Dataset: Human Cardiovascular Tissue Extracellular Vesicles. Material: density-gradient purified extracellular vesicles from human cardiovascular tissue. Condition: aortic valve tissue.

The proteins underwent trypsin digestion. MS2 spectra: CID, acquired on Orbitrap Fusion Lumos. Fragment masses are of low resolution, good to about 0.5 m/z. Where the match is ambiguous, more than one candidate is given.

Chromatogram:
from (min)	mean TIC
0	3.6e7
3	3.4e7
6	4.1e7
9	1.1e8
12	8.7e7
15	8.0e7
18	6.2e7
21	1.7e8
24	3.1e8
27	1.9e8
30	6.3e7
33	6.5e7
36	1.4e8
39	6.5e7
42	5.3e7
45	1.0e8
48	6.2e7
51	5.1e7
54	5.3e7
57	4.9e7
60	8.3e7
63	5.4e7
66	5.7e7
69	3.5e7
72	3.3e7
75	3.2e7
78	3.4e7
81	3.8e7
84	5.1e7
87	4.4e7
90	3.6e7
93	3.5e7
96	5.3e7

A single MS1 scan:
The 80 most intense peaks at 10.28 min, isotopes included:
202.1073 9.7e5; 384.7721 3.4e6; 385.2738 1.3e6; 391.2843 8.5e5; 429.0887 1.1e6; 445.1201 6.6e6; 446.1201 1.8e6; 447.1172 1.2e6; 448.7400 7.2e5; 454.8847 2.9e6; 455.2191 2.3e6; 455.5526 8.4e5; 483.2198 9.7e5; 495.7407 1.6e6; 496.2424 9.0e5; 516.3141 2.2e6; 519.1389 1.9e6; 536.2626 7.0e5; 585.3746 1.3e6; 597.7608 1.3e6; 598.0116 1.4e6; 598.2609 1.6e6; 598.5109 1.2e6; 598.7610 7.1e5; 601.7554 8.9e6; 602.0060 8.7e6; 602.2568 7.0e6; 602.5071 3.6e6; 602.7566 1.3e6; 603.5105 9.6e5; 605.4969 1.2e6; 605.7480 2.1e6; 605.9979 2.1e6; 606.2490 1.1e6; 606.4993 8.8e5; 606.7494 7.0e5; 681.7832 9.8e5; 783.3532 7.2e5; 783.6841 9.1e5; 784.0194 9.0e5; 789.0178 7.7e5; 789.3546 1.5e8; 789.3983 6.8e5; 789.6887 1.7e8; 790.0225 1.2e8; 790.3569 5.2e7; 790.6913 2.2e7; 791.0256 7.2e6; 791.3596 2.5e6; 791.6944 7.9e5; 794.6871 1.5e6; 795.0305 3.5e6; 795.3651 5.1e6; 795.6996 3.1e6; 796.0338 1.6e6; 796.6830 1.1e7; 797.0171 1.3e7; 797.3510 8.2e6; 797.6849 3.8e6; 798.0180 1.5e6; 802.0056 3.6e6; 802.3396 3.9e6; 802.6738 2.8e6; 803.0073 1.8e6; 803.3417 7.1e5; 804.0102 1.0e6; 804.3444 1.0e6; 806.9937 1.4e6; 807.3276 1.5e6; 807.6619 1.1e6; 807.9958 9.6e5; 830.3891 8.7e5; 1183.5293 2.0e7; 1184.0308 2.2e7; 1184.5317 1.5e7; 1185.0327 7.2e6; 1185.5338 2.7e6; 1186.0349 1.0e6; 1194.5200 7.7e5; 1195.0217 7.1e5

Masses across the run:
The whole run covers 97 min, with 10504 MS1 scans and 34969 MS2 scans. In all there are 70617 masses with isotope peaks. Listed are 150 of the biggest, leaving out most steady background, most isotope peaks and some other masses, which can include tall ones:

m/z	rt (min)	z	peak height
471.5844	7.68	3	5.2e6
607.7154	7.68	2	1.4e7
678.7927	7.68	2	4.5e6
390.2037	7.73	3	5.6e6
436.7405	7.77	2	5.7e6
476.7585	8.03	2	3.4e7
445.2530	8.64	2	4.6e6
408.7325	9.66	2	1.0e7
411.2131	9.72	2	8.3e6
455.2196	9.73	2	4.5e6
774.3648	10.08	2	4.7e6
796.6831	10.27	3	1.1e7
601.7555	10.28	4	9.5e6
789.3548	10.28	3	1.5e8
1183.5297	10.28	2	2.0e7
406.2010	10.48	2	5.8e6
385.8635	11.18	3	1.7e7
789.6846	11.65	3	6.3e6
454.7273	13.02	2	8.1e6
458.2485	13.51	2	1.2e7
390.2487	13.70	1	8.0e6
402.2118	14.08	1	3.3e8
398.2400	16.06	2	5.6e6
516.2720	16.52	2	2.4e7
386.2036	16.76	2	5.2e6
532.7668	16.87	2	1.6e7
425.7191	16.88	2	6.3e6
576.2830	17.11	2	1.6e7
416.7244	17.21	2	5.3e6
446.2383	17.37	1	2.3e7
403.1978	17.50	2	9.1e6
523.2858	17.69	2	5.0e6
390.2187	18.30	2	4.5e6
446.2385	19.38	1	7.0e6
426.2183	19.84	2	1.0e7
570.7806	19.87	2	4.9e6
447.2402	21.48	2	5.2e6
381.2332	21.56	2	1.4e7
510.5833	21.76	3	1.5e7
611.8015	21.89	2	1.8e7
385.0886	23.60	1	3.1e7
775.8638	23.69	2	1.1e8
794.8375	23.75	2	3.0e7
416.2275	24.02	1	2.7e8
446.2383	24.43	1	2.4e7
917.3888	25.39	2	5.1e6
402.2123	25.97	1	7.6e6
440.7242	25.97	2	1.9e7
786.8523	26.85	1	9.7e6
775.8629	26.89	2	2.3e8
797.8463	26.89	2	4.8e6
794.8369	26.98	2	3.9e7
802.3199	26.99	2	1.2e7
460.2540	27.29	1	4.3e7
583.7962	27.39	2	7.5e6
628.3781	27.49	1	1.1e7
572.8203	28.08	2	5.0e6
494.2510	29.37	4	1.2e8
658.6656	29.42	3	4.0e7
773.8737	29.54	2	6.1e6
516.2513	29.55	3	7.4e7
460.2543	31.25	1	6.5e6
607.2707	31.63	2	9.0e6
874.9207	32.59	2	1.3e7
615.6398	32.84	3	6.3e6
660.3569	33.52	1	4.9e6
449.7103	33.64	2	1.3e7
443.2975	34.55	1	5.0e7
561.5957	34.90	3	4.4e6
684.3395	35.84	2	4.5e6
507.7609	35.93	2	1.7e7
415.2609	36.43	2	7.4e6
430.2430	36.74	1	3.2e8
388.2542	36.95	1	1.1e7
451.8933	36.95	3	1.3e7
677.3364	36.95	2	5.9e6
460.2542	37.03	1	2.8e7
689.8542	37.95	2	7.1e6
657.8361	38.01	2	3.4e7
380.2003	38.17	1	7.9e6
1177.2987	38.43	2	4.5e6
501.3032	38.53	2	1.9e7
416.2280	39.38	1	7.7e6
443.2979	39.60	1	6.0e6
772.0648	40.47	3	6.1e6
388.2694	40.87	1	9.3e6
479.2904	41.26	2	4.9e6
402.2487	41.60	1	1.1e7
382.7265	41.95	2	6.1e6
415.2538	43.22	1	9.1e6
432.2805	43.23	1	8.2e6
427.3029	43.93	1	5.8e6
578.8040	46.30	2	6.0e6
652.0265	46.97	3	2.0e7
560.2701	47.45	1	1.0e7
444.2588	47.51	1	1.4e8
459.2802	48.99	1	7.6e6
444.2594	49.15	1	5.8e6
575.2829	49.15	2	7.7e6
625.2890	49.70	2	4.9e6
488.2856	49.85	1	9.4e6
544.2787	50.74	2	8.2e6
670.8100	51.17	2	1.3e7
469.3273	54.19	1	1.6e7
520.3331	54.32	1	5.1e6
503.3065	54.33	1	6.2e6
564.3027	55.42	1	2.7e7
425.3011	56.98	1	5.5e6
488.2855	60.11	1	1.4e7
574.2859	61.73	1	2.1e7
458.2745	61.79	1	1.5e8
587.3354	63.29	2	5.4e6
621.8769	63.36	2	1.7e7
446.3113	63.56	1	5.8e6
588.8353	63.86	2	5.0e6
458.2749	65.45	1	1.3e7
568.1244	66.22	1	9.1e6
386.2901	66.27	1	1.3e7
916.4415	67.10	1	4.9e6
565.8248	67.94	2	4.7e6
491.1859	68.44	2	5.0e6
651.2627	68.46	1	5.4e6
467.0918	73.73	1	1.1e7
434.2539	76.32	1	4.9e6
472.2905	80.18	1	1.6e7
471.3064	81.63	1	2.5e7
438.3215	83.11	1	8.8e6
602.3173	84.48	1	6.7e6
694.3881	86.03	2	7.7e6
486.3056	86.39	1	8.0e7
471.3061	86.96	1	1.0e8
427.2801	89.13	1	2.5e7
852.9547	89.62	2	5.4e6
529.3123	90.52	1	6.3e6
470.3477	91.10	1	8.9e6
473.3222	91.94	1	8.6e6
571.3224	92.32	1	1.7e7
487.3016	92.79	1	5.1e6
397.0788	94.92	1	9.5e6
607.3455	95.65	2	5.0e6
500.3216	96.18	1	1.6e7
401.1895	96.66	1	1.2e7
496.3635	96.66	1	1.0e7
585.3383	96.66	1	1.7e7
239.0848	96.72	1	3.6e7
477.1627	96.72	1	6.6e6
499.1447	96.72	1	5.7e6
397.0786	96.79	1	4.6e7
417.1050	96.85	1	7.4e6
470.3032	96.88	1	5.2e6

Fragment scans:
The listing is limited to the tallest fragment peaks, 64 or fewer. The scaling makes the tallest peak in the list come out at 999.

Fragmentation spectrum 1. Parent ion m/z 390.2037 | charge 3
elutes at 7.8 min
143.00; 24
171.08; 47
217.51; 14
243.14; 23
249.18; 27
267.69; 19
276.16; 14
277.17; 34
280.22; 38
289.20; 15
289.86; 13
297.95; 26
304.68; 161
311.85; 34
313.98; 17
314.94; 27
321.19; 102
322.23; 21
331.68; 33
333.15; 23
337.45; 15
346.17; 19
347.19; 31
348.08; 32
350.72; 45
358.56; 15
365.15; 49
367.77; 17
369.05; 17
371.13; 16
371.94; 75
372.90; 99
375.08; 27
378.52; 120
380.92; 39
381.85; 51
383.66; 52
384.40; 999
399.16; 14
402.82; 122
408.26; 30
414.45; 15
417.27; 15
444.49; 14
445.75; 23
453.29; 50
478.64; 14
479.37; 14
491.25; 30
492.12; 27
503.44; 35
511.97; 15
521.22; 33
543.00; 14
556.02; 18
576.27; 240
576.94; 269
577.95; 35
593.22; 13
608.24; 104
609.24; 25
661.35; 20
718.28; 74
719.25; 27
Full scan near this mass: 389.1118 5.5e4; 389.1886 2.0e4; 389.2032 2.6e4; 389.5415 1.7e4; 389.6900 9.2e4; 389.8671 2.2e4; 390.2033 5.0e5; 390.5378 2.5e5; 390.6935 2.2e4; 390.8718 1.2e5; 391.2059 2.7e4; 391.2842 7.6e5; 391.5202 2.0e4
Shortlist:
1) QVHPDTGISSK: 0.99
Peak annotations:
ion	m/z
y3	321.19
b3-H2O	347.19
b3	365.15
prec-H2O(3+)	384.40
y8(2+)	402.82
y5	491.25

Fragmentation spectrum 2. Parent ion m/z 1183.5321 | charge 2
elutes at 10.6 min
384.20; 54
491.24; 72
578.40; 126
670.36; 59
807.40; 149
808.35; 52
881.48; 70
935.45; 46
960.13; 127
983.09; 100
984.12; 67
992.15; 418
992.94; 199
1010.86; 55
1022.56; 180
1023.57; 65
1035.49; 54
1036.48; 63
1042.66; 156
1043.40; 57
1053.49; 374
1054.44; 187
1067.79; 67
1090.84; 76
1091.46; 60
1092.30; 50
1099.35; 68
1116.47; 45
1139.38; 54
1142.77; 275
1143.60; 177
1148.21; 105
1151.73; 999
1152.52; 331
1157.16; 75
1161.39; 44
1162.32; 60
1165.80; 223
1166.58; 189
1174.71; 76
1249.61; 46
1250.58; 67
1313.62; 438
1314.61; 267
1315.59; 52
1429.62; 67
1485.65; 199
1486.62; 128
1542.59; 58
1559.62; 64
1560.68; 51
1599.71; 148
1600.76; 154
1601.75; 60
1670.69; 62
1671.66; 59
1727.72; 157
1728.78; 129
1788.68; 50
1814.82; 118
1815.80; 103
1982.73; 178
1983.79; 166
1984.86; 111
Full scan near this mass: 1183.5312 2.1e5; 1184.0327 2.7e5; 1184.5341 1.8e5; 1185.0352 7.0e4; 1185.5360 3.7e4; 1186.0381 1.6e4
Shortlist:
1) APNTPASGANGDGSM[Oxidation]SQTQSGSTVK: 0.99
Peak annotations:
ion	m/z
b4	384.20
y5	491.24
y6	578.40
y8	807.40
y8 13C	808.35
b10	881.48
y9	935.45
y21-H2O(2+)	983.09
y21(2+)	992.15
y10	1022.56
y10 13C	1023.57
b12-H2O	1035.49
b12-NH3	1036.48
y22(2+)	1042.66
b12	1053.49
b12 13C	1054.44
y24(2+)	1148.21
prec-H2O(2+)	1174.71
y13	1313.62
y13 13C	1314.61
y15	1485.65
y15 13C	1486.62
b17-NH3	1542.59
b17	1559.62
b17 13C	1560.68
y16	1599.71
y16 13C	1600.76
y17	1670.69
y17 13C	1671.66
y18	1727.72
y18 13C	1728.78
b19	1788.68
y19	1814.82
y19 13C	1815.80
y21	1982.73
y21 13C	1983.79

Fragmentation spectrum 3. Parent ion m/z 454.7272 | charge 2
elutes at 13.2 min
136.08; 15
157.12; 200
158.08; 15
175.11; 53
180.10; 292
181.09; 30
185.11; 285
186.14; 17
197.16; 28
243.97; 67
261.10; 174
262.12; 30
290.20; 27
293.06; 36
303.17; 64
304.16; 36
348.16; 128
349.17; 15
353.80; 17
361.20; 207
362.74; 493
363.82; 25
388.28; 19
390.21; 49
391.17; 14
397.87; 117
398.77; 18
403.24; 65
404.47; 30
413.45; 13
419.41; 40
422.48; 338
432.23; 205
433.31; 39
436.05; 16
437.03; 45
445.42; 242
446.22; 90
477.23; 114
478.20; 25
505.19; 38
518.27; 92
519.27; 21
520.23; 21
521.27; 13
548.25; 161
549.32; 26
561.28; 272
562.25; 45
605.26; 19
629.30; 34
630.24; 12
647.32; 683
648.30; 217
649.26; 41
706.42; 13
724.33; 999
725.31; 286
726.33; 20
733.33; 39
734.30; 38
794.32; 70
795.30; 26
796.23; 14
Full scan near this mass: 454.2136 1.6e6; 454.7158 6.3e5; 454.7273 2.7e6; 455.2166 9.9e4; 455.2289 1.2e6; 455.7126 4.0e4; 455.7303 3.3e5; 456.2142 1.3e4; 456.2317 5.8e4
Shortlist:
1) ALYEAGER: 0.99
Peak annotations:
ion	m/z
imm Y	136.08
a2 or y1-H2O	157.12
y1	175.11
b2	185.11
y2	304.16
b3	348.16
y3	361.20
y6(2+)	362.74
y4	432.23
y4 13C	433.31
b4	477.23
b4 13C	478.20
b5	548.25
b5 13C	549.32
y5	561.28
y5 13C	562.25
b6	605.26
y6	724.33
y6 13C	725.31
b7	734.30

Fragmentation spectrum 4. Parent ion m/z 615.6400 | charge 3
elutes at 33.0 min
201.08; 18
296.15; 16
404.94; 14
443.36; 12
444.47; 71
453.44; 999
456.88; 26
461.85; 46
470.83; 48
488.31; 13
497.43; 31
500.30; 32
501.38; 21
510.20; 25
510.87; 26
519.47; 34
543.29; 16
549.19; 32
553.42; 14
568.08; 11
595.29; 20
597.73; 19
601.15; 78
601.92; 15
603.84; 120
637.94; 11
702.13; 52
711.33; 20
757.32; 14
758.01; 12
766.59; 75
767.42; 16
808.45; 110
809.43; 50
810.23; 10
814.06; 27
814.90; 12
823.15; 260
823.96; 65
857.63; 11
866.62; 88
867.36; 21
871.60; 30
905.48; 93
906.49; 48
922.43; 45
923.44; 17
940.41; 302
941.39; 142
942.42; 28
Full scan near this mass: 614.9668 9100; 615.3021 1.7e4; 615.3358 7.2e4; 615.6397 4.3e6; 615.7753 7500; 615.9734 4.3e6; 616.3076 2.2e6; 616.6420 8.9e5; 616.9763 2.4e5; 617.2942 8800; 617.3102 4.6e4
Shortlist:
1) LSLEGDHSTPPSAYGSVK: 0.99
Peak annotations:
ion	m/z
y9(2+)	453.44
b9-H2O(2+)	461.85
b9(2+)	470.83
b5	500.30
b10(2+)	519.47
y16(3+)	549.19
y14(2+)	702.13
y7	711.33
y15(2+)	766.59
y8	808.45
y8 13C	809.43
y16-H2O(2+)	814.06
y16(2+)	823.15
y17(2+)	866.62
y9	905.48
y9 13C	906.49
b9-H2O	922.43
b9-H2O 13C	923.44
b9	940.41
b9 13C	941.39

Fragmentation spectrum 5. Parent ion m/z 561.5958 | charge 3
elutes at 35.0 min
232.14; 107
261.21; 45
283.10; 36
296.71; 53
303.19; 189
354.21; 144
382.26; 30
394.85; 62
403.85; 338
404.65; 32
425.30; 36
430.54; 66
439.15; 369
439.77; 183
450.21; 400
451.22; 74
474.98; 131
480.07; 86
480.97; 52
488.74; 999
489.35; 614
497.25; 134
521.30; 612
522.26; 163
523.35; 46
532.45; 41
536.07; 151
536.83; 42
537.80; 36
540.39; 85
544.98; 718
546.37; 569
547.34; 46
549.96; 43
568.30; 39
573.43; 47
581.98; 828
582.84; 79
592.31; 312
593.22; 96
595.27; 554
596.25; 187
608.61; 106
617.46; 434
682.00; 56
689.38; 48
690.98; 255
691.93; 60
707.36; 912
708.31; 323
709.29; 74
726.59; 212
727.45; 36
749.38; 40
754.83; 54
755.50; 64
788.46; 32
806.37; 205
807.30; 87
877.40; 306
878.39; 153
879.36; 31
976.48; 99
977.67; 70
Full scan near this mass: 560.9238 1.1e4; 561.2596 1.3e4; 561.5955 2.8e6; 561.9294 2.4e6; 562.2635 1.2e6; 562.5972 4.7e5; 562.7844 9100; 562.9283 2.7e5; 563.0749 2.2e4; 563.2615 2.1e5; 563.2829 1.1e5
Shortlist:
1) DWHGVPGQVDAAM[Oxidation]AGR: 0.99
Peak annotations:
ion	m/z
y2	232.14
y5(2+)	261.21
y6(2+)	296.71
y3	303.19
y7(2+)	354.21
y8(2+)	403.85
b3	439.15
y4	450.21
y4 13C	451.22
b9(2+)	488.74
y5	521.30
y5 13C	522.26
y11(2+)	544.98
b10(2+)	546.37
b11(2+)	581.98
y6	592.31
y6 13C	593.22
b5	595.27
b5 13C	596.25
b12(2+)	617.46
y7-H2O	689.38
b13(2+)	690.98
y7	707.36
y7 13C	708.31
b14(2+)	726.59
b7	749.38
b15(2+)	754.83
y8	806.37
y8 13C	807.30
b8	877.40
b8 13C	878.39
b9	976.48
b9 13C	977.67

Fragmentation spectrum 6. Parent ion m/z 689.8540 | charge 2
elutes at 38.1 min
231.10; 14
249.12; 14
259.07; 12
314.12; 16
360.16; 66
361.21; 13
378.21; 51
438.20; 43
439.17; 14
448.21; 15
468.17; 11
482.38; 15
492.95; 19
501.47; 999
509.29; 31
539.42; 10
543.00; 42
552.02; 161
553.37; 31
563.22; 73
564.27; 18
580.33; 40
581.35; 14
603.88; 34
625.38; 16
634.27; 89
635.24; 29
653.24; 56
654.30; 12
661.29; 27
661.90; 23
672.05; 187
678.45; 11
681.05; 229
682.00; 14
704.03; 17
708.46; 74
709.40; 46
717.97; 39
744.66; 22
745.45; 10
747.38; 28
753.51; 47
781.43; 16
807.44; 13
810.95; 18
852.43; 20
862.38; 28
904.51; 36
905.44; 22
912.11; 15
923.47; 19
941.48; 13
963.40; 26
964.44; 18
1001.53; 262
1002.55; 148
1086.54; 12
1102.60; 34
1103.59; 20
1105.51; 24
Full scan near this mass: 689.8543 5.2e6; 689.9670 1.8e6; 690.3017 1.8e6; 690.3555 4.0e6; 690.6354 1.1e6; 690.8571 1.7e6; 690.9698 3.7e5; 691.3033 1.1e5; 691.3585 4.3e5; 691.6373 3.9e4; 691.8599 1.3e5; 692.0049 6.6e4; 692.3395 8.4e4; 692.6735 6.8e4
Shortlist:
1) EFTPPVQAAYQK: 0.99
Peak annotations:
ion	m/z
b3-H2O	360.16
b3-H2O 13C	361.21
b3	378.21
y3	438.20
y3 13C	439.17
y9(2+)	501.47
y4	509.29
y10(2+)	552.02
y5-NH3	563.22
y5-NH3 13C	564.27
y5	580.33
y5 13C	581.35
prec-H2O(2+)	681.05
y6	708.46
y8	904.51
y8 13C	905.44
y9	1001.53
y9 13C	1002.55
y10	1102.60
y10 13C	1103.59

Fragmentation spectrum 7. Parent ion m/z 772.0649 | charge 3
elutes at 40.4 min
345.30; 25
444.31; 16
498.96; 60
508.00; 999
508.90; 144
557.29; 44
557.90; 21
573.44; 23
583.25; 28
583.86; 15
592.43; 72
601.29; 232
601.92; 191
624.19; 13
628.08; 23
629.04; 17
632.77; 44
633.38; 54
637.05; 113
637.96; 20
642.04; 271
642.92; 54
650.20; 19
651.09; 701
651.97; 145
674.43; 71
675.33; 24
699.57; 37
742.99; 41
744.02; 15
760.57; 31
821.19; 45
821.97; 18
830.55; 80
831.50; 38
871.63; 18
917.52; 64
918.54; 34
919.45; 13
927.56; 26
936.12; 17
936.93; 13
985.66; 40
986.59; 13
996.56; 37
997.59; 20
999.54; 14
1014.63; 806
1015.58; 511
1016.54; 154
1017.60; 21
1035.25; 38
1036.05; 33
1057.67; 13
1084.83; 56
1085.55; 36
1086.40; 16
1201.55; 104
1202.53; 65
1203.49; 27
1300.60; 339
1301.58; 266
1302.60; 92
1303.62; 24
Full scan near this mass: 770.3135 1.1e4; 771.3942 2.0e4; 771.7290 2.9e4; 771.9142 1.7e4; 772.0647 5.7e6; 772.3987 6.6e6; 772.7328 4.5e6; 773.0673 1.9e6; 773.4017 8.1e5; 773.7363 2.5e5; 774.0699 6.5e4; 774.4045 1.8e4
Shortlist:
1) VTTVASHTSDSDVPSGVTEVVVK: 0.99
Peak annotations:
ion	m/z
y3	345.30
y4	444.31
y10(2+)	508.00
y11(2+)	557.29
y5	573.44
b12-H2O(2+)	592.43
b12(2+)	601.29
b13-H2O(2+)	642.04
b13(2+)	651.09
y6	674.43
y6 13C	675.33
b15(2+)	742.99
y8	830.55
y8 13C	831.50
y9	917.52
y9 13C	918.54
b20(2+)	985.66
y10-H2O	996.56
y10-H2O 13C	997.59
b10	999.54
y10	1014.63
y10 13C	1015.58
b21(2+)	1035.25
b12	1201.55
b12 13C	1202.53
b13	1300.60
b13 13C	1301.58

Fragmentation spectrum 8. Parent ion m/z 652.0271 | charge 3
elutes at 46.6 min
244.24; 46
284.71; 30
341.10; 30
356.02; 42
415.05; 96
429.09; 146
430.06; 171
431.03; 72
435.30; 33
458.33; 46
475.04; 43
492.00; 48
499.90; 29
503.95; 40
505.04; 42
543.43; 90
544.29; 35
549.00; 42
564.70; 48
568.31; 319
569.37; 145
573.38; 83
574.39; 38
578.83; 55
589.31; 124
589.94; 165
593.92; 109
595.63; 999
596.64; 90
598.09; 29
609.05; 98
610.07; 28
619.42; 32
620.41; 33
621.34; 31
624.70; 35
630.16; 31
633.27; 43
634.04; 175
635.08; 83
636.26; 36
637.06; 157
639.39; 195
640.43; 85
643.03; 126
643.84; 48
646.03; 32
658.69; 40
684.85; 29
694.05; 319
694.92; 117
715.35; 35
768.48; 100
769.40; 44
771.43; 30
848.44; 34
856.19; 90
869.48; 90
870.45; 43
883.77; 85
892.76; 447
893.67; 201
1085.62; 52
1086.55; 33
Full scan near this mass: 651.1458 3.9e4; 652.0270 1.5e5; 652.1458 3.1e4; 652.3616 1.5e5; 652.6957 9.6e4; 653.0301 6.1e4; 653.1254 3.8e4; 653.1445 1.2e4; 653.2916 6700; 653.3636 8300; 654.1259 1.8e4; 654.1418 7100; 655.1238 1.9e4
Shortlist:
1) VAPEEHPVLLTEAPLNPK: 0.99
Peak annotations:
ion	m/z
y2	244.24
y9(2+)	492.00
b10(2+)	543.43
y5	568.31
y5 13C	569.37
b11(2+)	593.92
y16(3+)	595.63
y11(2+)	598.09
y6	639.39
y6 13C	640.43
b13(2+)	694.05
y7	768.48
y7 13C	769.40
b16(2+)	856.19
y8	869.48
y8 13C	870.45
y16(2+)	892.76
b10	1085.62
b10 13C	1086.55

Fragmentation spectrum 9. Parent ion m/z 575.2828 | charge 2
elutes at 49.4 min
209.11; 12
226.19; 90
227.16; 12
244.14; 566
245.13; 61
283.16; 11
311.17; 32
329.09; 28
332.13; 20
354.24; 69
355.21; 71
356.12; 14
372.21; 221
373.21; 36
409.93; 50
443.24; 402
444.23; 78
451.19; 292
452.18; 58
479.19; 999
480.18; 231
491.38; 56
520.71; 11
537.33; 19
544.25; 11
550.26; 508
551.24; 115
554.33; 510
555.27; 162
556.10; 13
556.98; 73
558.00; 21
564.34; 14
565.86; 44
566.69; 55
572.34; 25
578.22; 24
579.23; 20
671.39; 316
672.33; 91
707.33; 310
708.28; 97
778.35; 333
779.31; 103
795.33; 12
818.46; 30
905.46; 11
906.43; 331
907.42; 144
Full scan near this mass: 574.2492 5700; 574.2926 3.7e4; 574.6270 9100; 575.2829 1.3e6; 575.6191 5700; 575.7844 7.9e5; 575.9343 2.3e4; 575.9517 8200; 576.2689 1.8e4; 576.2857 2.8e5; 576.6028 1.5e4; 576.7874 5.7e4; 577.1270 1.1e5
Shortlist:
1) [Gln->pyro-Glu]-QGYFVEAQPK: 0.99
Peak annotations:
ion	m/z
y2-H2O	226.19
y2	244.14
b3	332.13
y3-H2O	354.24
y3-NH3	355.21
y3-NH3 13C	356.12
y3	372.21
y3 13C	373.21
y7(2+)	409.93
y4	443.24
y4 13C	444.23
a4	451.19
b4	479.19
b4 13C	480.18
y8(2+)	491.38
y5	572.34
b5	578.22
y6	671.39
y6 13C	672.33
b6	707.33
b6 13C	708.28
b7	778.35
b7 13C	779.31
y7	818.46
b8	906.43
b8 13C	907.42

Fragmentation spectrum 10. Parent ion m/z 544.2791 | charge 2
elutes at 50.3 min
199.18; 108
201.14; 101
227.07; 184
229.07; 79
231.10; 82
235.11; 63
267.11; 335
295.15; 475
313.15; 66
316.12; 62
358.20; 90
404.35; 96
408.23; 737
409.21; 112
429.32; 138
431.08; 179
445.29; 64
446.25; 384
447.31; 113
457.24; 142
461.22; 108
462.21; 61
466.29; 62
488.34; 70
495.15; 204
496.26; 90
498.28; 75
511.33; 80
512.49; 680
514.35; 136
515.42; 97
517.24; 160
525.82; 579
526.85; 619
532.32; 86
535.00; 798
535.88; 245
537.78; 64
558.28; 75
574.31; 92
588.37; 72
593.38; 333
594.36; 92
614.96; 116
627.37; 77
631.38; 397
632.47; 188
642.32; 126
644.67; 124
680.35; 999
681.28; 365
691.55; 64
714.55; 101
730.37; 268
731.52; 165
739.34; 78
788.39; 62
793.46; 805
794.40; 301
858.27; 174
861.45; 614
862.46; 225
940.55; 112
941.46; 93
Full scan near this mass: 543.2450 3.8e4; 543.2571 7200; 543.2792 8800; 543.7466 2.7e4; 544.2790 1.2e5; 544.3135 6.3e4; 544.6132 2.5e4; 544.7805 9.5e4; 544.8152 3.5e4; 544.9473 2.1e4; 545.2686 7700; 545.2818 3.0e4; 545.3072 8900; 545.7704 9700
Shortlist:
1) M[Oxidation]FLSFPTTK: 0.99
Peak annotations:
ion	m/z
y2-NH3	231.10
a2	267.11
b2	295.15
b3	408.23
b3 13C	409.21
y4	446.25
y4 13C	447.31
b4	495.15
b4 13C	496.26
prec-H2O(2+)	535.00
y5	593.38
y5 13C	594.36
b5	642.32
y6	680.35
y6 13C	681.28
b6	739.34
y7	793.46
y7 13C	794.40
y8	940.55

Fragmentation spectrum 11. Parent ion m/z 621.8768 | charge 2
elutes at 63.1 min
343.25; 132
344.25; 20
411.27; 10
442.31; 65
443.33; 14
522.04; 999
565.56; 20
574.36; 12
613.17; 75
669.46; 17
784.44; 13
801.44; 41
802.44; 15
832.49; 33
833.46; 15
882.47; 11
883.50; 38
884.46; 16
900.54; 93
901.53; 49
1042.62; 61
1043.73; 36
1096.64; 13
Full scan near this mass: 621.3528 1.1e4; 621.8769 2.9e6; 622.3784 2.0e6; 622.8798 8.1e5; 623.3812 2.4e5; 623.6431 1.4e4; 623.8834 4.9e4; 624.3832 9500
Shortlist:
1) LSPIYNLVPVK: 0.99
Peak annotations:
ion	m/z
y3	343.25
b4	411.27
y4	442.31
y4 13C	443.33
y9(2+)	522.04
b5	574.36
b7-NH3	784.44
b7	801.44
b7 13C	802.44
y7	832.49
y7 13C	833.46
b8-H2O	882.47
b8-NH3	883.50
b8-NH3 13C	884.46
b8	900.54
b8 13C	901.53
y9	1042.62
y9 13C	1043.73
b10	1096.64

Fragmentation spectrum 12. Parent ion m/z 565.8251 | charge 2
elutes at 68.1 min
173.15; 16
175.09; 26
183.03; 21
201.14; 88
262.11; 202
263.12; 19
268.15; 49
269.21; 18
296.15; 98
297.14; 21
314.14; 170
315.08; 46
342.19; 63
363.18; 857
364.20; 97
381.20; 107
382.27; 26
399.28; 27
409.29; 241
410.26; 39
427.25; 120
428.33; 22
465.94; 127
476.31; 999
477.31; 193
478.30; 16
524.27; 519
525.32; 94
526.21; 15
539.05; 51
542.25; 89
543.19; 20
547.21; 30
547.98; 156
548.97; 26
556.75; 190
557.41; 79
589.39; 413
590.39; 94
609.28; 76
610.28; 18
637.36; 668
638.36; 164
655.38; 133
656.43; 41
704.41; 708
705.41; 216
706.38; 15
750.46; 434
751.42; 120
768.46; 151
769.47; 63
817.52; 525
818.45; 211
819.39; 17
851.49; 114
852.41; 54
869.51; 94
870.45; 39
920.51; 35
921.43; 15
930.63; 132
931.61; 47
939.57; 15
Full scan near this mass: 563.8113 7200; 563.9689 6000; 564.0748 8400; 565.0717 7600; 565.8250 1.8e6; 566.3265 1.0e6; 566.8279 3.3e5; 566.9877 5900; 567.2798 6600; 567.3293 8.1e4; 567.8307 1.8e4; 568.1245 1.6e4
Shortlist:
1) EAILDIITSR: 0.99
Peak annotations:
ion	m/z
a2	173.15
y1	175.09
b2-H2O	183.03
b2	201.14
y2	262.11
b3-H2O	296.15
b3	314.14
y3	363.18
y3 13C	364.20
a4	399.28
b4-H2O	409.29
b4	427.25
b4 13C	428.33
y8(2+)	465.94
y4	476.31
y4 13C	477.31
b5-H2O	524.27
b5-H2O 13C	525.32
b5	542.25
b5 13C	543.19
prec-H2O(2+)	556.75
y5	589.39
y5 13C	590.39
b6-H2O	637.36
b6-H2O 13C	638.36
b6	655.38
b6 13C	656.43
y6	704.41
y6 13C	705.41
b7-H2O	750.46
b7-H2O 13C	751.42
b7	768.46
b7 13C	769.47
y7	817.52
y7 13C	818.45
b8-H2O	851.49
b8-H2O 13C	852.41
b8	869.51
b8 13C	870.45
y8	930.63
y8 13C	931.61

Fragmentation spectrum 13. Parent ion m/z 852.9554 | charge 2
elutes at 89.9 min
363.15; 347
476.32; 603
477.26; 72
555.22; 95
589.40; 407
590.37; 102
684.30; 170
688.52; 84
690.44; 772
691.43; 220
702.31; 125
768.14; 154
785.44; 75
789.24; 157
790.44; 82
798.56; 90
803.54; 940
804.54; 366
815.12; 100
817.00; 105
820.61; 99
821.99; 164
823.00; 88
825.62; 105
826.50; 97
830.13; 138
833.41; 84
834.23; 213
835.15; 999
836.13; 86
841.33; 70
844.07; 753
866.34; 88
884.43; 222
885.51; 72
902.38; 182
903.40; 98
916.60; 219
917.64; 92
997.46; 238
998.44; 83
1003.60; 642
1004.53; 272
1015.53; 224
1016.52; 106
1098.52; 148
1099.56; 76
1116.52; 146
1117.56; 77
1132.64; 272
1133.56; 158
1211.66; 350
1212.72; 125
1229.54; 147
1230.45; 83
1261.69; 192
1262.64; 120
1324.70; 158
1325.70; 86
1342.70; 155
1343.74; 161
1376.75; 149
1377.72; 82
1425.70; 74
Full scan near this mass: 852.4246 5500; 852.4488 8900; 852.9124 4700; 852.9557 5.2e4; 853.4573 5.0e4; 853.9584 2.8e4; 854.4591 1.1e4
Shortlist:
1) GLGTDEESILTLLTSR: 0.99
Peak annotations:
ion	m/z
y3	363.15
y4	476.32
y4 13C	477.26
b6-H2O	555.22
y5	589.40
y5 13C	590.37
b7-H2O	684.30
y6	690.44
y6 13C	691.43
b7	702.31
y14(2+)	768.14
y7-H2O	785.44
b8	789.24
y7	803.54
y7 13C	804.54
prec-H2O(2+)	844.07
b9-H2O	884.43
b9-H2O 13C	885.51
b9	902.38
b9 13C	903.40
y8	916.60
y8 13C	917.64
b10-H2O	997.46
b10-H2O 13C	998.44
y9	1003.60
y9 13C	1004.53
b10	1015.53
b10 13C	1016.52
b11-H2O	1098.52
b11	1116.52
b11 13C	1117.56
y10	1132.64
y10 13C	1133.56
b12-H2O	1211.66
b12-H2O 13C	1212.72
b12	1229.54
b12 13C	1230.45
y11	1261.69
y11 13C	1262.64
b13-H2O	1324.70
b13-H2O 13C	1325.70
b13	1342.70
b13 13C	1343.74
y12	1376.75
y12 13C	1377.72
b14-H2O	1425.70

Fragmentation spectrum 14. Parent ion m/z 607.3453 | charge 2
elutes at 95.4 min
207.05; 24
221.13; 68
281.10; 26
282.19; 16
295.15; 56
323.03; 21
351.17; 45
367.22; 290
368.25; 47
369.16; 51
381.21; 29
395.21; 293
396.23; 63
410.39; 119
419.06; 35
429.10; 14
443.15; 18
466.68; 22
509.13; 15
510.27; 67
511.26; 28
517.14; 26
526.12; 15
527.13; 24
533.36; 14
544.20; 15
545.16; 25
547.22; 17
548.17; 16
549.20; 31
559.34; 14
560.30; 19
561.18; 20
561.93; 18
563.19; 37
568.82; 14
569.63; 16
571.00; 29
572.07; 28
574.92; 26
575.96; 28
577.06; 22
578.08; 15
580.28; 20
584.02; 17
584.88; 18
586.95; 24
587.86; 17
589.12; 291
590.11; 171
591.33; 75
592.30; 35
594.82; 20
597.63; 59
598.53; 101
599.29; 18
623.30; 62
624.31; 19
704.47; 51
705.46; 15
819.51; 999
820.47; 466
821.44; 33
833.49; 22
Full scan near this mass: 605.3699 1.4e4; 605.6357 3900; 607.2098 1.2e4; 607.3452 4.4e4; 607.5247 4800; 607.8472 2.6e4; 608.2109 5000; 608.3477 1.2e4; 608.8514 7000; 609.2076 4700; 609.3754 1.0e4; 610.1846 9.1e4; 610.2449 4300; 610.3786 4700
Shortlist:
1) [Gln->pyro-Glu]-QGLLPVLESFK: 0.99
Peak annotations:
ion	m/z
a4	367.22
y3	381.21
b4	395.21
b4 13C	396.23
y7(2+)	410.39
y4	510.27
y4 13C	511.26
b6	591.33
b6 13C	592.30
prec-H2O(2+)	598.53
y5	623.30
y5 13C	624.31
y7	819.51
y7 13C	820.47
b8	833.49

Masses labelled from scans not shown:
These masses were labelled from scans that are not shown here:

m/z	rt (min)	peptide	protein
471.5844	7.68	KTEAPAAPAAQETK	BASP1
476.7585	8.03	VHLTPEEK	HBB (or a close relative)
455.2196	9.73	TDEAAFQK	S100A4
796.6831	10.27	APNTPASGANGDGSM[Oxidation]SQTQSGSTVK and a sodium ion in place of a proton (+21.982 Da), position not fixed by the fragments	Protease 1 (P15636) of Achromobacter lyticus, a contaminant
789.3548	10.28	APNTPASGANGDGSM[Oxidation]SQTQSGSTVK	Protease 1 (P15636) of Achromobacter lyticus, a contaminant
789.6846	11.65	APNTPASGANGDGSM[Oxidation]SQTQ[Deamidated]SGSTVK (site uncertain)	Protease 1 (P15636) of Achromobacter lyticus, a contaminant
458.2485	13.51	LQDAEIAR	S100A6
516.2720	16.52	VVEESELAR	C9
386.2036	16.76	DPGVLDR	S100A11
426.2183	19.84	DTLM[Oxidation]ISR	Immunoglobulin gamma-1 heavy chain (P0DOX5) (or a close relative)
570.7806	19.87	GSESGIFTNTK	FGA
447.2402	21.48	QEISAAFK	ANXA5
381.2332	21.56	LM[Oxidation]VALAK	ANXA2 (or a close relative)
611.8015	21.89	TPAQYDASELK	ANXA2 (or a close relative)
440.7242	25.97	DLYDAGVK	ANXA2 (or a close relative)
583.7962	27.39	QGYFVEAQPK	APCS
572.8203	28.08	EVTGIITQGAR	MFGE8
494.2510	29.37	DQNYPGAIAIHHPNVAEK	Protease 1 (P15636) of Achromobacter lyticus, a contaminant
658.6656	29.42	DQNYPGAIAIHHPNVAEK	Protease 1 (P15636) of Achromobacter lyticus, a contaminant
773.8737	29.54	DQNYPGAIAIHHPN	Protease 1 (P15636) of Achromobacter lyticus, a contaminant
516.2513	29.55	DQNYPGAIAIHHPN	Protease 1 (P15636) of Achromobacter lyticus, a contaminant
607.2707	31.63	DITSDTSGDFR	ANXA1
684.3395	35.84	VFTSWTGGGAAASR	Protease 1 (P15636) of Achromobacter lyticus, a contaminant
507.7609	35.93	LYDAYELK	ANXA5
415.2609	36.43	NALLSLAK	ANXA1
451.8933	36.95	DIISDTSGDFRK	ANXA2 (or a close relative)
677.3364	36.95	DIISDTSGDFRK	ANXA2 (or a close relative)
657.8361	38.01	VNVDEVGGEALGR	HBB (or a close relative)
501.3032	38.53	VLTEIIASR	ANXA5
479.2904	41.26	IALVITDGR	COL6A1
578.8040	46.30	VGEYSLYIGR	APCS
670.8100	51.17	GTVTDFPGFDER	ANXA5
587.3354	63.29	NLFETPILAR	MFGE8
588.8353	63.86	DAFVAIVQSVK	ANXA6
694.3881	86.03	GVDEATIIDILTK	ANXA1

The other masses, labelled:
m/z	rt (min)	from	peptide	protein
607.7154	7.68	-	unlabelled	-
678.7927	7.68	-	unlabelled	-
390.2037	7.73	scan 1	QVHPDTGISSK	H2BC5 (or a close relative)
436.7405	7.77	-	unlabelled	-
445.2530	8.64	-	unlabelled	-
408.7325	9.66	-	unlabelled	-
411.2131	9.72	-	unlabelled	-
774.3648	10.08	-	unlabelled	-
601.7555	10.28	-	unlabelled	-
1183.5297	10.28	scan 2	APNTPASGANGDGSM[Oxidation]SQTQSGSTVK	Protease 1 (P15636) of Achromobacter lyticus, a contaminant
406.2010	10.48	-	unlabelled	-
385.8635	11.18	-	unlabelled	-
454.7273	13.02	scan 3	ALYEAGER	ANXA1
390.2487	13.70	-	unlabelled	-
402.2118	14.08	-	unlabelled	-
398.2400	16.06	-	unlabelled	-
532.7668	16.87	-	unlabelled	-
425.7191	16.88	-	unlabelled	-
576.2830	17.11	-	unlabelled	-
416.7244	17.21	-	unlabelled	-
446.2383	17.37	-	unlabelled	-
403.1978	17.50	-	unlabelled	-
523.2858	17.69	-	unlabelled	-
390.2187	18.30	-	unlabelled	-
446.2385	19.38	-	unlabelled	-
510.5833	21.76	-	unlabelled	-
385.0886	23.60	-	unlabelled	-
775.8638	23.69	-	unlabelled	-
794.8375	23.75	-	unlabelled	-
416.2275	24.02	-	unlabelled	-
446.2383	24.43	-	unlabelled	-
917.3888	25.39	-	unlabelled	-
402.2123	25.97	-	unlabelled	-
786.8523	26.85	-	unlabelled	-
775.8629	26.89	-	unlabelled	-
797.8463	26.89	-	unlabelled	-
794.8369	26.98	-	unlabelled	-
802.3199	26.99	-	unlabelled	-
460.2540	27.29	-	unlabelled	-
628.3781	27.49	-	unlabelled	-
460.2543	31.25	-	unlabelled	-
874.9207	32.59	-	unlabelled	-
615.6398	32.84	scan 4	LSLEGDHSTPPSAYGSVK	ANXA2 (or a close relative)
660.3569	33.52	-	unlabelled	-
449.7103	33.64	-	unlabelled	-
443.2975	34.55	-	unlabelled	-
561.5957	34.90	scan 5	DWHGVPGQVDAAM[Oxidation]AGR	VTN
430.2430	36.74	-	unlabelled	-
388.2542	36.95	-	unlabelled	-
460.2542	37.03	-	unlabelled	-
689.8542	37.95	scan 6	EFTPPVQAAYQK	HBB (or a close relative)
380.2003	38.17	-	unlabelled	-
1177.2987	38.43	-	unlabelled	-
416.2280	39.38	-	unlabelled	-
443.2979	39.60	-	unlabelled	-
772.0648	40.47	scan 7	VTTVASHTSDSDVPSGVTEVVVK	CLU
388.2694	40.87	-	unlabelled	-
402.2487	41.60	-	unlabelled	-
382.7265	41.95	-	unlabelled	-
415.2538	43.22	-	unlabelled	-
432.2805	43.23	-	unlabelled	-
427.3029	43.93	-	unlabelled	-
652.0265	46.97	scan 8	VAPEEHPVLLTEAPLNPK	ACTG1 (or a close relative)
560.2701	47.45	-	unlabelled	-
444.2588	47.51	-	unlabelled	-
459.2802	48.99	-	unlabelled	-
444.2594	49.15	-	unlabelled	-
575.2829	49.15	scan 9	[Gln->pyro-Glu]-QGYFVEAQPK	APCS
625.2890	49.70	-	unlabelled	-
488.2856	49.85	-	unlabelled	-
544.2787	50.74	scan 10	M[Oxidation]FLSFPTTK	HBA1 (or a close relative)
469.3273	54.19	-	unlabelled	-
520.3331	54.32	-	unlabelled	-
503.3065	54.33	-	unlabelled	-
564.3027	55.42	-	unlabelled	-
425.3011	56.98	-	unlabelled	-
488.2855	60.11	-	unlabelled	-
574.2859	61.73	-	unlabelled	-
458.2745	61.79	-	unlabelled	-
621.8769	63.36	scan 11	LSPIYNLVPVK	C9
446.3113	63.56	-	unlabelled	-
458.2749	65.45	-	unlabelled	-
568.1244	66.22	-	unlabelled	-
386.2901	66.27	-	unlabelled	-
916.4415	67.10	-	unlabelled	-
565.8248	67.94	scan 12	EAILDIITSR	ANXA6
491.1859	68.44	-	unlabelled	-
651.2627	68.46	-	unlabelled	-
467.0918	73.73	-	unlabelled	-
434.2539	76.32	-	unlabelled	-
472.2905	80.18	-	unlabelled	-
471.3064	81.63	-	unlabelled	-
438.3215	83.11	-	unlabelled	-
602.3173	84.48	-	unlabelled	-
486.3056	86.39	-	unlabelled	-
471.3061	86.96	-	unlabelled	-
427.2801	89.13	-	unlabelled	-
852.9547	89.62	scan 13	GLGTDEESILTLLTSR	ANXA5
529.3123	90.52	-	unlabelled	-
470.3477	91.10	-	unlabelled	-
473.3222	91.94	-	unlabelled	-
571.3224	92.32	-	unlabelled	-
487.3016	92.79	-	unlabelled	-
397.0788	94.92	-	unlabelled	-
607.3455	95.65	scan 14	[Gln->pyro-Glu]-QGLLPVLESFK	APOA1
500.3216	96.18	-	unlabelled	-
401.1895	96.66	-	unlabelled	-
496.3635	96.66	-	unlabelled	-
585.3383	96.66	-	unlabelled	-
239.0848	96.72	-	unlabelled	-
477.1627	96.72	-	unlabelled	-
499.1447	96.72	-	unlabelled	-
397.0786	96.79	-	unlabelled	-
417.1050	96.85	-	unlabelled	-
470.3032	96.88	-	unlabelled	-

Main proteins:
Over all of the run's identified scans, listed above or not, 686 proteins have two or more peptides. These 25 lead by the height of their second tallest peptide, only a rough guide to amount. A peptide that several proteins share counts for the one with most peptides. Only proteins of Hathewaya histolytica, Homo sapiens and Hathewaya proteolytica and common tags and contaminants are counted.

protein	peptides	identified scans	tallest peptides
Protease 1 (P15636, Achromobacter lyticus), a common contaminant	40	189	1.5e8 1.2e8 7.4e7
Hemoglobin subunit beta (HBB, P68871)	10	61	3.4e7 3.4e7 7.1e6
Annexin A2 (ANXA2, P07355)	35	124	2.0e7 1.9e7 1.8e7
Annexin A5 (ANXA5, P08758)	30	102	1.9e7 1.7e7 1.3e7
Actin, cytoplasmic 2 (ACTG1, P63261)	24	95	2.0e7 1.7e7 1.4e7
Complement component C9 (C9, P02748)	12	34	2.4e7 1.7e7 3.6e6
Immunoglobulin gamma-1 heavy chain (P0DOX5) (or a close relative)	9	18	1.0e7 9.6e6 2.3e6
Annexin A1 (ANXA1, P04083)	23	89	9.4e6 9.0e6 8.1e6
Albumin (ALB, P02768)	22	40	1.0e7 8.6e6 6.7e6
Hemoglobin subunit alpha (HBA1, P69905)	11	41	8.2e6 7.3e6 8.3e5
Serum amyloid P-component (APCS, P02743)	9	24	7.7e6 6.0e6 4.3e6
Histone H2B type 1-D (H2BC5, P58876) (or a close relative)	5	7	8.7e6 5.6e6 4.2e5
Annexin A6 (ANXA6, P08133)	39	92	6.3e6 5.0e6 4.7e6
Apolipoprotein A-I (APOA1, P02647)	17	42	5.2e6 5.0e6 3.4e6
Lactadherin (MFGE8, Q08431)	11	32	5.4e6 5.0e6 4.3e6
Brain acid soluble protein 1 (BASP1, P80723)	17	40	5.2e6 4.0e6 3.8e6
Vitronectin (VTN, P04004)	8	39	4.4e6 4.0e6 2.9e6
Clusterin (CLU, P10909)	16	43	6.1e6 3.9e6 2.4e6
Collagen alpha-1(VI) chain (COL6A1, P12109)	17	36	4.9e6 3.5e6 1.8e6
Collagen alpha-3(VI) chain (COL6A3, P12111)	61	110	3.4e6 3.1e6 3.0e6
Vimentin (VIM, P08670)	29	59	3.0e6 3.0e6 2.1e6
Neuroblast differentiation-associated protein AHNAK (AHNAK, Q09666)	141	178	5.0e6 2.8e6 1.3e6
Protein S100-A4 (S100A4, P26447)	3	6	4.5e6 2.4e6 2.6e5
Annexin A4 (ANXA4, P09525)	18	55	3.1e6 2.3e6 1.4e6
Protein S100-A11 (S100A11, P31949)	5	12	5.2e6 2.3e6 1.0e6